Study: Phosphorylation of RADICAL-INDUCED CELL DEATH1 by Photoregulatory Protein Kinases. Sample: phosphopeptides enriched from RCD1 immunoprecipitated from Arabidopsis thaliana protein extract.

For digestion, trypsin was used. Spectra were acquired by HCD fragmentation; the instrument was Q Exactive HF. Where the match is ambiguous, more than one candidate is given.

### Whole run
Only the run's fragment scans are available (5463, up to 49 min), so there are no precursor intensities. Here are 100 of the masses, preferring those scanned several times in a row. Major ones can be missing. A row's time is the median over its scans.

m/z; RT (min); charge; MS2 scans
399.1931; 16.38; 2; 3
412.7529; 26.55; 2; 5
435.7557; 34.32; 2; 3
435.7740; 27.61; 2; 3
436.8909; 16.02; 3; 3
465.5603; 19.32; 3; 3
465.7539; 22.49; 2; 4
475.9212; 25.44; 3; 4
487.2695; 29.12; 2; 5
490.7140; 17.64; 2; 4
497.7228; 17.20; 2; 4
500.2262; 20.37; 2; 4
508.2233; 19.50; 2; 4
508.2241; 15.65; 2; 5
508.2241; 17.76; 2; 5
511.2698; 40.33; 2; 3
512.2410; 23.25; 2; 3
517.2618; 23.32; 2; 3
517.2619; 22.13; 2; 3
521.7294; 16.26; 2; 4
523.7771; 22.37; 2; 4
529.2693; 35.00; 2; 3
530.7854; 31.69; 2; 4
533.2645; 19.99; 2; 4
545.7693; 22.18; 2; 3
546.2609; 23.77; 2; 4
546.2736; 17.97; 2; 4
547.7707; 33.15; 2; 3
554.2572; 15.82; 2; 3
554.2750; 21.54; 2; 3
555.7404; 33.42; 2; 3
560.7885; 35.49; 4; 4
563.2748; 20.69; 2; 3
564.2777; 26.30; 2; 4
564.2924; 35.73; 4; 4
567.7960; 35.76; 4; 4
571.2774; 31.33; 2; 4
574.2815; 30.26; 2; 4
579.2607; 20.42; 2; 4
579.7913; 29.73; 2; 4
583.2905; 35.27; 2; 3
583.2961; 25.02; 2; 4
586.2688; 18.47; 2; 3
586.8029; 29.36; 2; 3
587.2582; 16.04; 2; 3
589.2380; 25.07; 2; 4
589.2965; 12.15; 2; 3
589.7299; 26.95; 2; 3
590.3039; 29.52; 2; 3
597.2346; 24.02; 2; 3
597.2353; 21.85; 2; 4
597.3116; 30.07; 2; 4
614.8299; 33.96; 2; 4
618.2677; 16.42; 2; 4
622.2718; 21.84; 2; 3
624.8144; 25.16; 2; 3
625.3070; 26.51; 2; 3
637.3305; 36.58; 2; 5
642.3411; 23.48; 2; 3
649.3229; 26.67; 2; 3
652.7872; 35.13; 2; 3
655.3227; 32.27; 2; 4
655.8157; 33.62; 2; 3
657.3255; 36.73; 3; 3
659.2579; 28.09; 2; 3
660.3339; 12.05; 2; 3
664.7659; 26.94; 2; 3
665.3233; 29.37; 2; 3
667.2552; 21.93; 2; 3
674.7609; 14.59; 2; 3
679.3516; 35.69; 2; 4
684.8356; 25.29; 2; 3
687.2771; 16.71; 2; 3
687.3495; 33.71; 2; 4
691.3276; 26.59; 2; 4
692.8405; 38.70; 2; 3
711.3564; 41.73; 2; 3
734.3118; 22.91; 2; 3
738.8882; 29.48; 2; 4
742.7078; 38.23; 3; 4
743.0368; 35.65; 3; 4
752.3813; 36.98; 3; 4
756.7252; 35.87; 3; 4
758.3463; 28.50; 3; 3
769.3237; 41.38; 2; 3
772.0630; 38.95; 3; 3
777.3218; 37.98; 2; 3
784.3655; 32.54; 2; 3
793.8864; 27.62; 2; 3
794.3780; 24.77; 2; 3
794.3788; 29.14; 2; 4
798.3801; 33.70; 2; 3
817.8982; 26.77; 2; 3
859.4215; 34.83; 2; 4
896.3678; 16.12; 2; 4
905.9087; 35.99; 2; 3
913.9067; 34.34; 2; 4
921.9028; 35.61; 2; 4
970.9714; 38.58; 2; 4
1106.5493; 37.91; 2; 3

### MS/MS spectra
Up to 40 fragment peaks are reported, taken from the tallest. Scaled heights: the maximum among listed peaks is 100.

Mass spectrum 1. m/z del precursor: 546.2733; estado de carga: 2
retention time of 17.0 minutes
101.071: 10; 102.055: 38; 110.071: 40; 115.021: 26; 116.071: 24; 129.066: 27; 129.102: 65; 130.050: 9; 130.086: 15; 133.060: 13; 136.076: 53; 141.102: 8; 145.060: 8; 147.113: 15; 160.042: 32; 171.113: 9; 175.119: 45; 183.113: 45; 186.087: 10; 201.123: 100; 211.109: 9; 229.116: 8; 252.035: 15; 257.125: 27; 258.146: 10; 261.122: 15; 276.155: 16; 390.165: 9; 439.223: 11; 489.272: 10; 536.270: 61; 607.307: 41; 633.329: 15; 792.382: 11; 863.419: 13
Peaks accounted for:
201.123,a(2)
129.102,y(1)-H2O
536.270,y(4)
136.076,imm Y
607.307,y(5)
102.055,a(1)
129.066,internal AG
257.125,internal AGQ
276.155,y(2)
130.086,y(1)-NH3
147.113,y(1)
261.122,internal PY
863.419,y(8)
792.382,y(7)
439.223,y(3)
258.146,y(2)-H2O
186.087,internal GQ
101.071,imm Q
211.109,b(2)-H2O
390.165,internal PYE
171.113,internal VA
229.116,b(2)
Best hit: EVAGQAPYEK [99%]

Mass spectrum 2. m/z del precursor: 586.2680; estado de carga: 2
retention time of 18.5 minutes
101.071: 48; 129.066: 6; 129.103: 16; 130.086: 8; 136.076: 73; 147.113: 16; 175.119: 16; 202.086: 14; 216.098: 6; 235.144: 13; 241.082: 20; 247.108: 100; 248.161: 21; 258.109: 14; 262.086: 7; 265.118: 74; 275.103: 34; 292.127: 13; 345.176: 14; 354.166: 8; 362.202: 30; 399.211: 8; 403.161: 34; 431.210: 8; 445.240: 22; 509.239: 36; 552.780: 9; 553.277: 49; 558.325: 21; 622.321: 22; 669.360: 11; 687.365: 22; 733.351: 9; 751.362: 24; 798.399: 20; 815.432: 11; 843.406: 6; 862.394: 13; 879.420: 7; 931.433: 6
Peaks accounted for:
265.118,a(2)
136.076,imm Y
101.071,imm Q
509.239,y(4)
403.161,b(3)-H2O
275.103,b(2)-H2O
362.202,y(3)
751.362,y(6)
687.365,y(6)-CH4SO
622.321,y(5)
445.240,y(4)-CH4SO
558.325,y(5)-CH4SO
248.161,y(2)
129.103,y(1)-H2O
147.113,y(1)
258.109,internal QE
345.176,y(3)-NH3
292.127,internal YQ
862.394,y(7)-NH3
733.351,y(6)-H2O
431.210,y(7)-H2O^2+
130.086,y(1)-NH3
262.086,internal M(ox)N
879.420,y(7)
216.098,internal NT
Best hit: EYQELM(ox)NTK [99%]

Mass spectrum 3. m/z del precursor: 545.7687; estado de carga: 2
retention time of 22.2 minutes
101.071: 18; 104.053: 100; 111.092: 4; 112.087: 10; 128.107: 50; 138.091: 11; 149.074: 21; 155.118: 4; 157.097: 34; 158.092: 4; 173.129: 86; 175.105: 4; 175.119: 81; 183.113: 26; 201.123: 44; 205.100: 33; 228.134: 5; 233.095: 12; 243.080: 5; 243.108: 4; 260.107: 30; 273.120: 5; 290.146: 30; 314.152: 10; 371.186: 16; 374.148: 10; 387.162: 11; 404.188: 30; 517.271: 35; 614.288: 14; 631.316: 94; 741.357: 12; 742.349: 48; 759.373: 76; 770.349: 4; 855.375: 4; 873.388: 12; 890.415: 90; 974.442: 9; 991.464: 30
Peaks accounted for:
104.053,imm M
631.316,y(5)
890.415,y(7)
173.129,a(2)
175.119,y(1)
759.373,y(6)
742.349,y(6)-NH3
201.123,b(2)
517.271,y(4)
205.100,internal TM-CO
290.146,y(2)
260.107,internal MQ
404.188,y(3)
991.464,y(8)
183.113,b(2)-H2O
101.071,imm Q
371.186,y(6)-H2O^2+
614.288,y(5)-NH3
741.357,y(6)-H2O
233.095,internal TM
873.388,y(7)-NH3
387.162,y(3)-NH3
314.152,b(3)-H2O
374.148,internal MQN
112.087,imm R-NH3
974.442,y(8)-NH3
273.120,y(2)-NH3
228.134,internal NL
243.108,internal QN
158.092,y(1)-NH3
Best hit: VTMQNLNDR [99%]

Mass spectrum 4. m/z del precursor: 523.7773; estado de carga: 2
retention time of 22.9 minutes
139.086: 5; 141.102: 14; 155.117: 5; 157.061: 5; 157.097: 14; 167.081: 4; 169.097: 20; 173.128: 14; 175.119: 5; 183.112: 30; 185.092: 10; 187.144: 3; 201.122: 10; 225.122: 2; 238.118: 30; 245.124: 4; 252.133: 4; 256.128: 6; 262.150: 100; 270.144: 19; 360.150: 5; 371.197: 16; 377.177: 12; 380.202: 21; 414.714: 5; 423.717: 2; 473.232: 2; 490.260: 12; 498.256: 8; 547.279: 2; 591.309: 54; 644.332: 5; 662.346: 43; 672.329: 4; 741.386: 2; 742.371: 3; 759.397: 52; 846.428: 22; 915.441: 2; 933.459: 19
Peaks accounted for:
262.150,y(2)
591.309,y(5)
759.397,y(7)
662.346,y(6)
183.112,b(2)-H2O
238.118,internal SPA-H2O
846.428,y(8)
380.202,y(7)^2+
169.097,internal PA
933.459,y(9)
270.144,b(3)-H2O
371.197,y(7)-H2O^2+
141.102,internal PA-CO
173.128,a(2)
157.097,internal SP-CO
490.260,y(4)
377.177,y(3)
185.092,internal SP
201.122,b(2)
498.256,internal PATLN(deam)
256.128,internal SPA
644.332,y(6)-H2O
175.119,y(1)
414.714,y(8)-H2O^2+
360.150,y(3)-NH3
245.124,y(2)-NH3
167.081,internal SP-H2O
742.371,y(7)-NH3
423.717,y(8)^2+
741.386,y(7)-H2O
473.232,y(4)-NH3
Best hit: LSSPATLN(deam)SR [99%]

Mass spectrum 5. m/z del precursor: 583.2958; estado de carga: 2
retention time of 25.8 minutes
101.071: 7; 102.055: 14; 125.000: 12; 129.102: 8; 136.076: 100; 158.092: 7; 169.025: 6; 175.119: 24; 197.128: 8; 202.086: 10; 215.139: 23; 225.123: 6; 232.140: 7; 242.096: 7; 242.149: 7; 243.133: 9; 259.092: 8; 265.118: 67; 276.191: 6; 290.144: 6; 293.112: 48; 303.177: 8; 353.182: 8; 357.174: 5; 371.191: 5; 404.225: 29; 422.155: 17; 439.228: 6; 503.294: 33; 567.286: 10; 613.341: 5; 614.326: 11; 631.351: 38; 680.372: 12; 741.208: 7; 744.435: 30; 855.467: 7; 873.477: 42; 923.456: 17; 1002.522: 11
Peaks accounted for:
136.076,imm Y
265.118,a(2)
293.112,b(2)
873.477,y(8)
631.351,y(6)
503.294,y(5)
744.435,y(7)
404.225,y(4)
175.119,y(1)
215.139,internal EL-CO
422.155,b(3)
102.055,imm E
614.326,y(6)-NH3
1002.522,y(9)
243.133,internal EL
353.182,internal ELQ-H2O
303.177,y(3)
259.092,internal EE
855.467,y(8)-H2O
158.092,y(1)-NH3
232.140,y(2)
242.149,internal LQ
101.071,imm Q
225.123,internal EL-H2O
371.191,internal ELQ
613.341,y(6)-H2O
Best hit: YEELQVTAGR [99%]

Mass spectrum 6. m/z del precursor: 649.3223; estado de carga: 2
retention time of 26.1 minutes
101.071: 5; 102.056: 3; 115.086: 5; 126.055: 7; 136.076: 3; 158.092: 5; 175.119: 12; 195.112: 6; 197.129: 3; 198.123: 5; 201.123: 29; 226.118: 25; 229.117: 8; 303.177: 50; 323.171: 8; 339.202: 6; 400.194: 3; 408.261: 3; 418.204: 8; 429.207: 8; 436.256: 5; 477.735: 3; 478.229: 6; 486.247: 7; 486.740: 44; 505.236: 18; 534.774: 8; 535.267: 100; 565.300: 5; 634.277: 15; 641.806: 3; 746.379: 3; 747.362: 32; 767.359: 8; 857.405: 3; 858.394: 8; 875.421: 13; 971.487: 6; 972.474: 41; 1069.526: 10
Peaks accounted for:
535.267,y(10)^2+
303.177,y(3)
486.740,y(9)^2+
972.474,y(9)
747.362,y(7)
201.123,a(2)
226.118,internal PQ
505.236,y(5)
634.277,y(6)
875.421,y(8)
175.119,y(1)
1069.526,y(10)
858.394,y(8)-NH3
323.171,internal PPQ
429.207,y(8)-H2O^2+
418.204,y(4)
229.117,b(2)
478.229,y(9)-NH3^2+
195.112,internal PP
339.202,internal PQL
436.256,internal LPPQ
101.071,imm Q
158.092,y(1)-NH3
565.300,internal PPQLE
198.123,internal PQ-CO
102.056,imm E
857.405,y(8)-H2O
400.194,y(4)-H2O
477.735,y(9)-H2O^2+
Best hit: DLPPQLESN(deam)GAR [99%]

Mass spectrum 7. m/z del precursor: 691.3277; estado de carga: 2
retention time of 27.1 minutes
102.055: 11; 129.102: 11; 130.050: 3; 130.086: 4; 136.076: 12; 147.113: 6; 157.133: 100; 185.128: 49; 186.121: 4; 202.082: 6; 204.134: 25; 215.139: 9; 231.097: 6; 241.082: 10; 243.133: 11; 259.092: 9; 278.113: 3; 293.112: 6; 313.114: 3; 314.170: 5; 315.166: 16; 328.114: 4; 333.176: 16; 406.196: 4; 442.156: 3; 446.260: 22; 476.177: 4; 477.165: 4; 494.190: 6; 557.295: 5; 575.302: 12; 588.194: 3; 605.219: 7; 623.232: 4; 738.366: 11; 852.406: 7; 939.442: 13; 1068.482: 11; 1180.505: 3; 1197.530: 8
Peaks accounted for:
157.133,a(2)
185.128,b(2)
204.134,y(2)
446.260,y(4)
333.176,y(3)
315.166,y(3)-H2O
939.442,y(8)
575.302,y(5)
136.076,imm Y
102.055,imm E
1068.482,y(9)
738.366,y(6)
243.133,internal LE
129.102,y(1)-H2O
241.082,internal EE-H2O
215.139,internal LE-CO
259.092,internal EE
1197.530,y(10)
852.406,y(7)
494.190,internal ESNY
202.082,internal SN
147.113,y(1)
293.112,internal YE
231.097,internal EE-CO
314.170,b(3)
557.295,y(5)-H2O
406.196,internal YEL
130.086,y(1)-NH3
1180.505,y(10)-NH3
278.113,internal NY
Best hit: ALEESNYELEGK [99%]

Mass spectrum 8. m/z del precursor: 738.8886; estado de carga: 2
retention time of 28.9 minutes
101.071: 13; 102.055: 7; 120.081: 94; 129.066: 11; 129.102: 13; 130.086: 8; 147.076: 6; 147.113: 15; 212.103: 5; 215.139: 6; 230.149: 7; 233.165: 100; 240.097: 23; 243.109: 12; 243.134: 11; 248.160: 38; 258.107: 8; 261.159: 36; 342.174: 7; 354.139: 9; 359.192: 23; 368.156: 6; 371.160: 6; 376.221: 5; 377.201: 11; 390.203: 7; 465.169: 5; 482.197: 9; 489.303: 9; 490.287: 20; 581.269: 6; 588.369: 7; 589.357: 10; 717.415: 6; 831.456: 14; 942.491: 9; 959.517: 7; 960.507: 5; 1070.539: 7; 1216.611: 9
Peaks accounted for:
233.165,a(2)
120.081,imm F
248.160,y(2)
261.159,b(2)
240.097,internal EQ-H2O
359.192,y(3)-H2O
490.287,y(4)
147.113,y(1)
831.456,y(7)
129.102,y(1)-H2O
101.071,imm Q
243.109,internal QN
377.201,y(3)
243.134,internal LE
589.357,y(5)
1216.611,y(10)
942.491,y(8)-NH3
130.086,y(1)-NH3
258.107,internal EQ
230.149,y(2)-H2O
390.203,b(3)
959.517,y(8)
1070.539,y(9)-NH3
102.055,imm E
717.415,y(6)
215.139,internal LE-CO
Best hit: FLEQQNQVLETK [99%]

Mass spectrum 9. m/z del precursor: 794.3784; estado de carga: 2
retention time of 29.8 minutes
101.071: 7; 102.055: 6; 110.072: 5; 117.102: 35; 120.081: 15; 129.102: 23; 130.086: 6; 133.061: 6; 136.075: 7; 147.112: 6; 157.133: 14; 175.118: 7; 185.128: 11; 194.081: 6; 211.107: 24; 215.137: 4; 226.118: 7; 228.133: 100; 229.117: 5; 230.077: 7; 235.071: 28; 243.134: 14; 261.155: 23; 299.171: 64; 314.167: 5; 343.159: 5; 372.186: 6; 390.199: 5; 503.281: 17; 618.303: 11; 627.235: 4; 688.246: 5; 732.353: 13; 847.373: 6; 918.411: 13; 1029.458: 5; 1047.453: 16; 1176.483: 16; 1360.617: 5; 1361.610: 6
Peaks accounted for:
228.133,b(2)
299.171,b(3)
211.107,b(2)-NH3
129.102,y(1)-H2O
261.155,y(2)
503.281,y(4)
1176.483,y(10)
1047.453,y(9)
243.134,internal LE
157.133,internal AL-CO
918.411,y(8)
732.353,y(6)
185.128,internal AL
618.303,y(5)
101.071,imm Q
230.077,internal N(deam)N
847.373,y(7)
372.186,y(3)-H2O
1361.610,y(12) 13C
130.086,y(1)-NH3
147.112,y(1)
102.055,imm E
343.159,internal NDL
314.167,internal ALE
1360.617,y(12)
229.117,internal DL
390.199,y(3)
215.137,internal LE-CO
Best hit: VQALEEAN(deam)NDLENK [90%] / VQALEEANN(deam)DLENK [5%]

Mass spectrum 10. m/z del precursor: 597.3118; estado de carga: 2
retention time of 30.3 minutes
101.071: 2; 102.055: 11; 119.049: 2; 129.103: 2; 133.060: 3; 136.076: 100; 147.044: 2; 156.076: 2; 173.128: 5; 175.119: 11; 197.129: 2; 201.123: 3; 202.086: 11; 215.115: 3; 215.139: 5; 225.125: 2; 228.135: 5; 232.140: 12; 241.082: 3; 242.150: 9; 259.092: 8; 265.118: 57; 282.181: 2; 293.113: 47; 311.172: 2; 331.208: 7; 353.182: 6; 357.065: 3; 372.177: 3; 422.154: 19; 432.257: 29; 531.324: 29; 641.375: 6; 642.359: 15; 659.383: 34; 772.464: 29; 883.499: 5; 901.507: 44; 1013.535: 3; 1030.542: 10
Peaks accounted for:
136.076,imm Y
265.118,a(2)
293.113,b(2)
901.507,y(8)
659.383,y(6)
772.464,y(7)
531.324,y(5)
432.257,y(4)
422.154,b(3)
642.359,y(6)-NH3
232.140,y(2)
102.055,imm E
175.119,y(1)
1030.542,y(9)
242.150,internal LQ
259.092,internal EE
331.208,y(3)
641.375,y(6)-H2O
883.499,y(8)-H2O
173.128,internal VT-CO
228.135,internal QV
201.123,internal VT
215.115,y(2)-NH3
1013.535,y(9)-NH3
372.177,internal EEL
241.082,internal EE-H2O
101.071,imm Q
Best hit: YEELQVTVGR [99%]

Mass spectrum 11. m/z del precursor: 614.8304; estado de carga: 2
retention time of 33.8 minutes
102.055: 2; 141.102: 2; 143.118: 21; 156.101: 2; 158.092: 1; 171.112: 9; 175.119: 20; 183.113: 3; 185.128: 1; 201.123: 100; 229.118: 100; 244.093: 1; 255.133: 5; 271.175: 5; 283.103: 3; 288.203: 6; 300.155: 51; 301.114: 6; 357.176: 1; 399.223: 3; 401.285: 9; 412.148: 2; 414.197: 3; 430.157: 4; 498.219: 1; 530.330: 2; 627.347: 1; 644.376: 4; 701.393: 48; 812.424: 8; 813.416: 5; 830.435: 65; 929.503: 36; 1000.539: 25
Peaks accounted for:
201.123,a(2)
229.118,b(2)
830.435,y(7)
300.155,b(3)
701.393,y(6)
929.503,y(8)
1000.539,y(9)
143.118,internal AV-CO
175.119,y(1)
171.112,internal AV
401.285,y(3)
812.424,y(7)-H2O
288.203,y(2)
301.114,internal EGN
271.175,y(2)-NH3
813.416,y(7)-NH3
644.376,y(5)
430.157,internal EGNE
399.223,b(4)
414.197,internal GNEI
283.103,internal EGN-H2O
530.330,y(4)
102.055,imm E
627.347,y(5)-NH3
185.128,internal LA
244.093,internal NE
357.176,internal NEI
158.092,y(1)-NH3
Best hit: DLAVEGNEIIR [99%]

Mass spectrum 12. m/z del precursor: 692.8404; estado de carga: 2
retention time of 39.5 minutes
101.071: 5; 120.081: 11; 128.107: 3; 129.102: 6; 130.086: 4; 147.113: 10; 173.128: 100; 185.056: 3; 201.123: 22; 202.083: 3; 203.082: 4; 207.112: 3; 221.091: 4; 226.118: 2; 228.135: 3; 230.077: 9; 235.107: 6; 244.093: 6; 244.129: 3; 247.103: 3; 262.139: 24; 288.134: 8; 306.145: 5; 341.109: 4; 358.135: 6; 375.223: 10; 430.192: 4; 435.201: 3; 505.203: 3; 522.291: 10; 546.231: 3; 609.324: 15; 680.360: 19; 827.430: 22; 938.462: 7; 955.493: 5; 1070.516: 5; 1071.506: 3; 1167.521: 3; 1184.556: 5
Peaks accounted for:
173.128,a(2)
262.139,y(2)
827.430,y(7)
201.123,b(2)
680.360,y(6)
609.324,y(5)
120.081,imm F
375.223,y(3)
147.113,y(1)
522.291,y(4)
230.077,internal NN(deam)
288.134,internal FAS-H2O
938.462,y(8)-NH3
129.102,y(1)-H2O
235.107,internal SF
358.135,internal NN(deam)Q
244.093,internal N(deam)Q
955.493,y(8)
306.145,internal FAS
101.071,imm Q
1070.516,y(9)
1184.556,y(10)
130.086,y(1)-NH3
430.192,b(4)
202.083,internal NN(deam)-CO
505.203,internal NN(deam)QF
228.135,internal LN
244.129,y(2)-H2O
1167.521,y(10)-NH3
207.112,internal SF-CO
Best hit: SLNN(deam)QFASFIDK [95%]

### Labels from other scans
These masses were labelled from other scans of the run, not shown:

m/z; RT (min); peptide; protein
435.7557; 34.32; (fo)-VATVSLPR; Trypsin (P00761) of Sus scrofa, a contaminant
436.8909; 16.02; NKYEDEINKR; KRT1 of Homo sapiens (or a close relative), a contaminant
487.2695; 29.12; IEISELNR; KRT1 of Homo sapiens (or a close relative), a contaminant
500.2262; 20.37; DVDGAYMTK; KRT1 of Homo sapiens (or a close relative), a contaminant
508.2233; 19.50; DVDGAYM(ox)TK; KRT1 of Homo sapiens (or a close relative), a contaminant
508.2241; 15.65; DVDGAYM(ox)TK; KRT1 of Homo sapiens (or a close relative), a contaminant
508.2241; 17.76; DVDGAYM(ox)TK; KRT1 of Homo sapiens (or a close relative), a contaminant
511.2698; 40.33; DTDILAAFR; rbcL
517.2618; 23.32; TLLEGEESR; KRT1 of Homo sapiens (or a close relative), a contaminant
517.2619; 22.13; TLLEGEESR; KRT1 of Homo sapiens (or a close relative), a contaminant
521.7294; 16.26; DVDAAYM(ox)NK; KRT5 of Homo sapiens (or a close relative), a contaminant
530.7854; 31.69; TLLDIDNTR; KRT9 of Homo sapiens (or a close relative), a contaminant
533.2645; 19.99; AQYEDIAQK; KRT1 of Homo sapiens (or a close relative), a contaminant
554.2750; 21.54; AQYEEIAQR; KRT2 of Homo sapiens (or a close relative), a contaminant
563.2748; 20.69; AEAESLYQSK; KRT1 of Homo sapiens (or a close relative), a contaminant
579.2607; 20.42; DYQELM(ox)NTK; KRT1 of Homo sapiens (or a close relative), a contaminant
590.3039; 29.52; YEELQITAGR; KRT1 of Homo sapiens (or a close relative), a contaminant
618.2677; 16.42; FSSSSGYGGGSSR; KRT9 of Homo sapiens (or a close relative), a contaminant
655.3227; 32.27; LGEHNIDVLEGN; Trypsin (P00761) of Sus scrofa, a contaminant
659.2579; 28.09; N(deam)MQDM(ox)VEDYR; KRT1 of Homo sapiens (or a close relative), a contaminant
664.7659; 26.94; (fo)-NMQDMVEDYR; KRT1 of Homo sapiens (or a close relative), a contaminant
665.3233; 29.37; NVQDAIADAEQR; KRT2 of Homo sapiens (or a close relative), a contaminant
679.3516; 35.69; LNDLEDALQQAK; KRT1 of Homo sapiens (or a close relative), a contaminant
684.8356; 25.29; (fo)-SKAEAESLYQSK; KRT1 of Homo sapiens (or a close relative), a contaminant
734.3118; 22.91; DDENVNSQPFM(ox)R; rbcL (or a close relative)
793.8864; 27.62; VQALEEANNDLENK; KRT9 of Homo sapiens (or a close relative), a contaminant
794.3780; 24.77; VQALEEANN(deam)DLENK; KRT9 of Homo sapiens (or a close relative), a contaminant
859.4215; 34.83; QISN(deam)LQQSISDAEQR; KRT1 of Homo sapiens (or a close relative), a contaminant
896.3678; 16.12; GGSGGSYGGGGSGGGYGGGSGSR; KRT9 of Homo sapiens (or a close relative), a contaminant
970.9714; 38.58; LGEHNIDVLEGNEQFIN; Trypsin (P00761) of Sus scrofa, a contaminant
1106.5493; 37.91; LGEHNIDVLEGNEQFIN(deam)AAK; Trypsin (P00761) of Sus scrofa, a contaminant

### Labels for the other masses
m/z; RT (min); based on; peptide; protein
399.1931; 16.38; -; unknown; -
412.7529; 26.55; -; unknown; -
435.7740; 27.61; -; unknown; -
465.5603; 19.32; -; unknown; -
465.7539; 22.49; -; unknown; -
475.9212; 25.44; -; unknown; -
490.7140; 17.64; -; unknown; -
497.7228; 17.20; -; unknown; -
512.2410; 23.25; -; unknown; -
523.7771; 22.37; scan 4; LSSPATLN(deam)SR; Trypsin (P00761) of Sus scrofa, a contaminant
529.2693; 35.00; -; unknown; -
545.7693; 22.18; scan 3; VTMQNLNDR; KRT16 of Homo sapiens (or a close relative), a contaminant
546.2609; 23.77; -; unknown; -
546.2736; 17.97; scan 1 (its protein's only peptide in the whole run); EVAGQAPYEK; RPL36B (or a close relative) (rests on one peptide)
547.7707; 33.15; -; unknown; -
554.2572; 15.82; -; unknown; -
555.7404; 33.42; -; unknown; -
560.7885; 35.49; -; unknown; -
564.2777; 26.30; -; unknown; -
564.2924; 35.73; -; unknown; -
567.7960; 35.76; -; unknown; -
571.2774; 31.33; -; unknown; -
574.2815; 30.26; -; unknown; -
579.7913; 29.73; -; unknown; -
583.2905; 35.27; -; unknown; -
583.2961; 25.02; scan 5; YEELQVTAGR; KRT6A of Homo sapiens (or a close relative), a contaminant
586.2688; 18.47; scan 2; EYQELM(ox)NTK; KRT5 of Homo sapiens (or a close relative), a contaminant
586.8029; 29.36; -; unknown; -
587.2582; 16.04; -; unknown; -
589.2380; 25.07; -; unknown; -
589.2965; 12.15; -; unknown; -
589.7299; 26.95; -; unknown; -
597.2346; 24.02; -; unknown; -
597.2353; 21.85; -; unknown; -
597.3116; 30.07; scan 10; YEELQVTVGR; KRT2 of Homo sapiens (or a close relative), a contaminant
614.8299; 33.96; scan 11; DLAVEGNEIIR; rbcL
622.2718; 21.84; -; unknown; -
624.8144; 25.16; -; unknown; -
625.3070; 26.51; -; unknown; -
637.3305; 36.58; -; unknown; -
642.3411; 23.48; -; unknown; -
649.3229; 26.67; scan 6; DLPPQLESN(deam)GAR; a variant or close relative of RCD1
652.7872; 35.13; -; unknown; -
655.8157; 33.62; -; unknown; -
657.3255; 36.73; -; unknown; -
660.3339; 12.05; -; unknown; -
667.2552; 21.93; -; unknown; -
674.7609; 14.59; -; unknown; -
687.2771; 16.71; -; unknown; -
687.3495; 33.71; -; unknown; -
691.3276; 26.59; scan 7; ALEESNYELEGK; KRT10 of Homo sapiens (or a close relative), a contaminant
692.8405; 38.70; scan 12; SLNN(deam)QFASFIDK; KRT1 of Homo sapiens (or a close relative), a contaminant
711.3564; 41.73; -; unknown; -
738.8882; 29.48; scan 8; FLEQQNQVLETK; -
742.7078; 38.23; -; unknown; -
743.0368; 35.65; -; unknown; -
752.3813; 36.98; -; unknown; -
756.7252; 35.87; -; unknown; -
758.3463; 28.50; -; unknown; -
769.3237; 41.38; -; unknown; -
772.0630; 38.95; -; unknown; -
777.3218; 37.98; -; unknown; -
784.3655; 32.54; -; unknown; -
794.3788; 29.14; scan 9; VQALEEAN(deam)NDLENK (site uncertain); KRT9 of Homo sapiens (or a close relative), a contaminant
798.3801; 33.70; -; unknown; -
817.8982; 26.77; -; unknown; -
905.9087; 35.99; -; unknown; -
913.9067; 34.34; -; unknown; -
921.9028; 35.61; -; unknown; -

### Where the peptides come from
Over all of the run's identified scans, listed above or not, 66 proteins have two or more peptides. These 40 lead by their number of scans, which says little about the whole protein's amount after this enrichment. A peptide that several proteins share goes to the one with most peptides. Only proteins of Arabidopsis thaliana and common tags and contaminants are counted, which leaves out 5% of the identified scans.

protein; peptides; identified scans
Keratin, type II cytoskeletal 1 (KRT1, P04264, Homo sapiens), a common contaminant; 62; 258
Keratin, type I cytoskeletal 16 (KRT16, P08779, Homo sapiens), a common contaminant; 43; 123
Keratin, type I cytoskeletal 9 (KRT9, P35527, Homo sapiens), a common contaminant; 34; 107
Keratin, type I cytoskeletal 10 (KRT10, P13645, Homo sapiens), a common contaminant; 34; 96
Trypsin (P00761, Sus scrofa), a common contaminant; 27; 86
Keratin, type II cytoskeletal 2 epidermal (KRT2, P35908, Homo sapiens), a common contaminant; 34; 81
Keratin, type II cytoskeletal 5 (KRT5, P13647, Homo sapiens), a common contaminant; 20; 45
Ribulose bisphosphate carboxylase large chain (rbcL, O03042); 18; 41
Keratin, type II cytoskeletal 6A (KRT6A, P02538, Homo sapiens), a common contaminant; 18; 32
Keratin, type I cytoskeletal 14 (KRT14, P02533, Homo sapiens), a common contaminant; 12; 28
Inactive poly [ADP-ribose] polymerase RCD1 (RCD1, Q8RY59); 13; 23
ATP synthase subunit beta, chloroplastic (atpB, P19366); 13; 22
Desmoglein-1 (DSG1, Q02413, Homo sapiens), a common contaminant; 12; 19
Hornerin (HRNR, Q86YZ3, Homo sapiens), a common contaminant; 12; 16
Keratin, type I cytoskeletal 17 (KRT17, Q04695, Homo sapiens), a common contaminant; 7; 16
Chaperonin 60 subunit beta 1, chloroplastic (CPN60B1, P21240); 10; 12
Serine hydroxymethyltransferase 1, mitochondrial (SHM1, Q9SZJ5); 8; 9
Heat shock 70 kDa protein 1 (HSP70-1, P22953); 7; 8
ATP synthase subunit alpha, chloroplastic (atpA, P56757); 6; 8
Photosystem II CP43 reaction center protein (psbC, P56778); 4; 8
Transketolase-1, chloroplastic (TKL-1, Q8RWV0); 7; 7
Chaperonin 60 subunit alpha 1, chloroplastic (CPN60A1, P21238); 6; 7
Ribulose bisphosphate carboxylase/oxygenase activase, chloroplastic (RCA, P10896); 5; 7
Dermcidin (DCD, P81605, Homo sapiens), a common contaminant; 5; 7
ATP-dependent zinc metalloprotease FTSH 2, chloroplastic (FTSH2, O80860); 6; 6
Albumin (ALB, P02768, Homo sapiens), a common contaminant; 5; 6
Ribulose bisphosphate carboxylase small subunit 2B, chloroplastic (RBCS-2B, P10797) (or a close relative); 4; 6
Alpha-S1-casein (CSN1S1, P02662, Bos taurus), a common contaminant; 4; 5
Filaggrin-2 (FLG2, Q5D862, Homo sapiens), a common contaminant; 4; 5
Pyrophosphate-energized vacuolar membrane proton pump 1 (AVP1, P31414); 3; 5
Keratin, type II cytoskeletal 6B (KRT6B, P04259, Homo sapiens), a common contaminant; 3; 5
Chloroplast stem-loop binding protein of 41 kDa b, chloroplastic (CSP41B, Q9SA52); 4; 4
Actin-11 (ACT11, P53496) (or a close relative); 4; 4
ATP-dependent zinc metalloprotease FTSH 5, chloroplastic (FTSH5, Q9FH02); 4; 4
Heat shock 70 kDa protein 7, chloroplastic (HSP70-7, Q9LTX9); 4; 4
Chlorophyll a-b binding protein CP26, chloroplastic (LHCB5, Q9XF89); 3; 4
V-type proton ATPase subunit B2 (VHA-B2, Q9SZN1) (or a close relative); 3; 4
Photosystem II CP47 reaction center protein (psbB, P56777); 3; 4
Ribulose bisphosphate carboxylase small subunit 1A, chloroplastic (RBCS-1A, P10795); 2; 4
Fructose-bisphosphate aldolase 2, chloroplastic (FBA2, Q944G9); 3; 3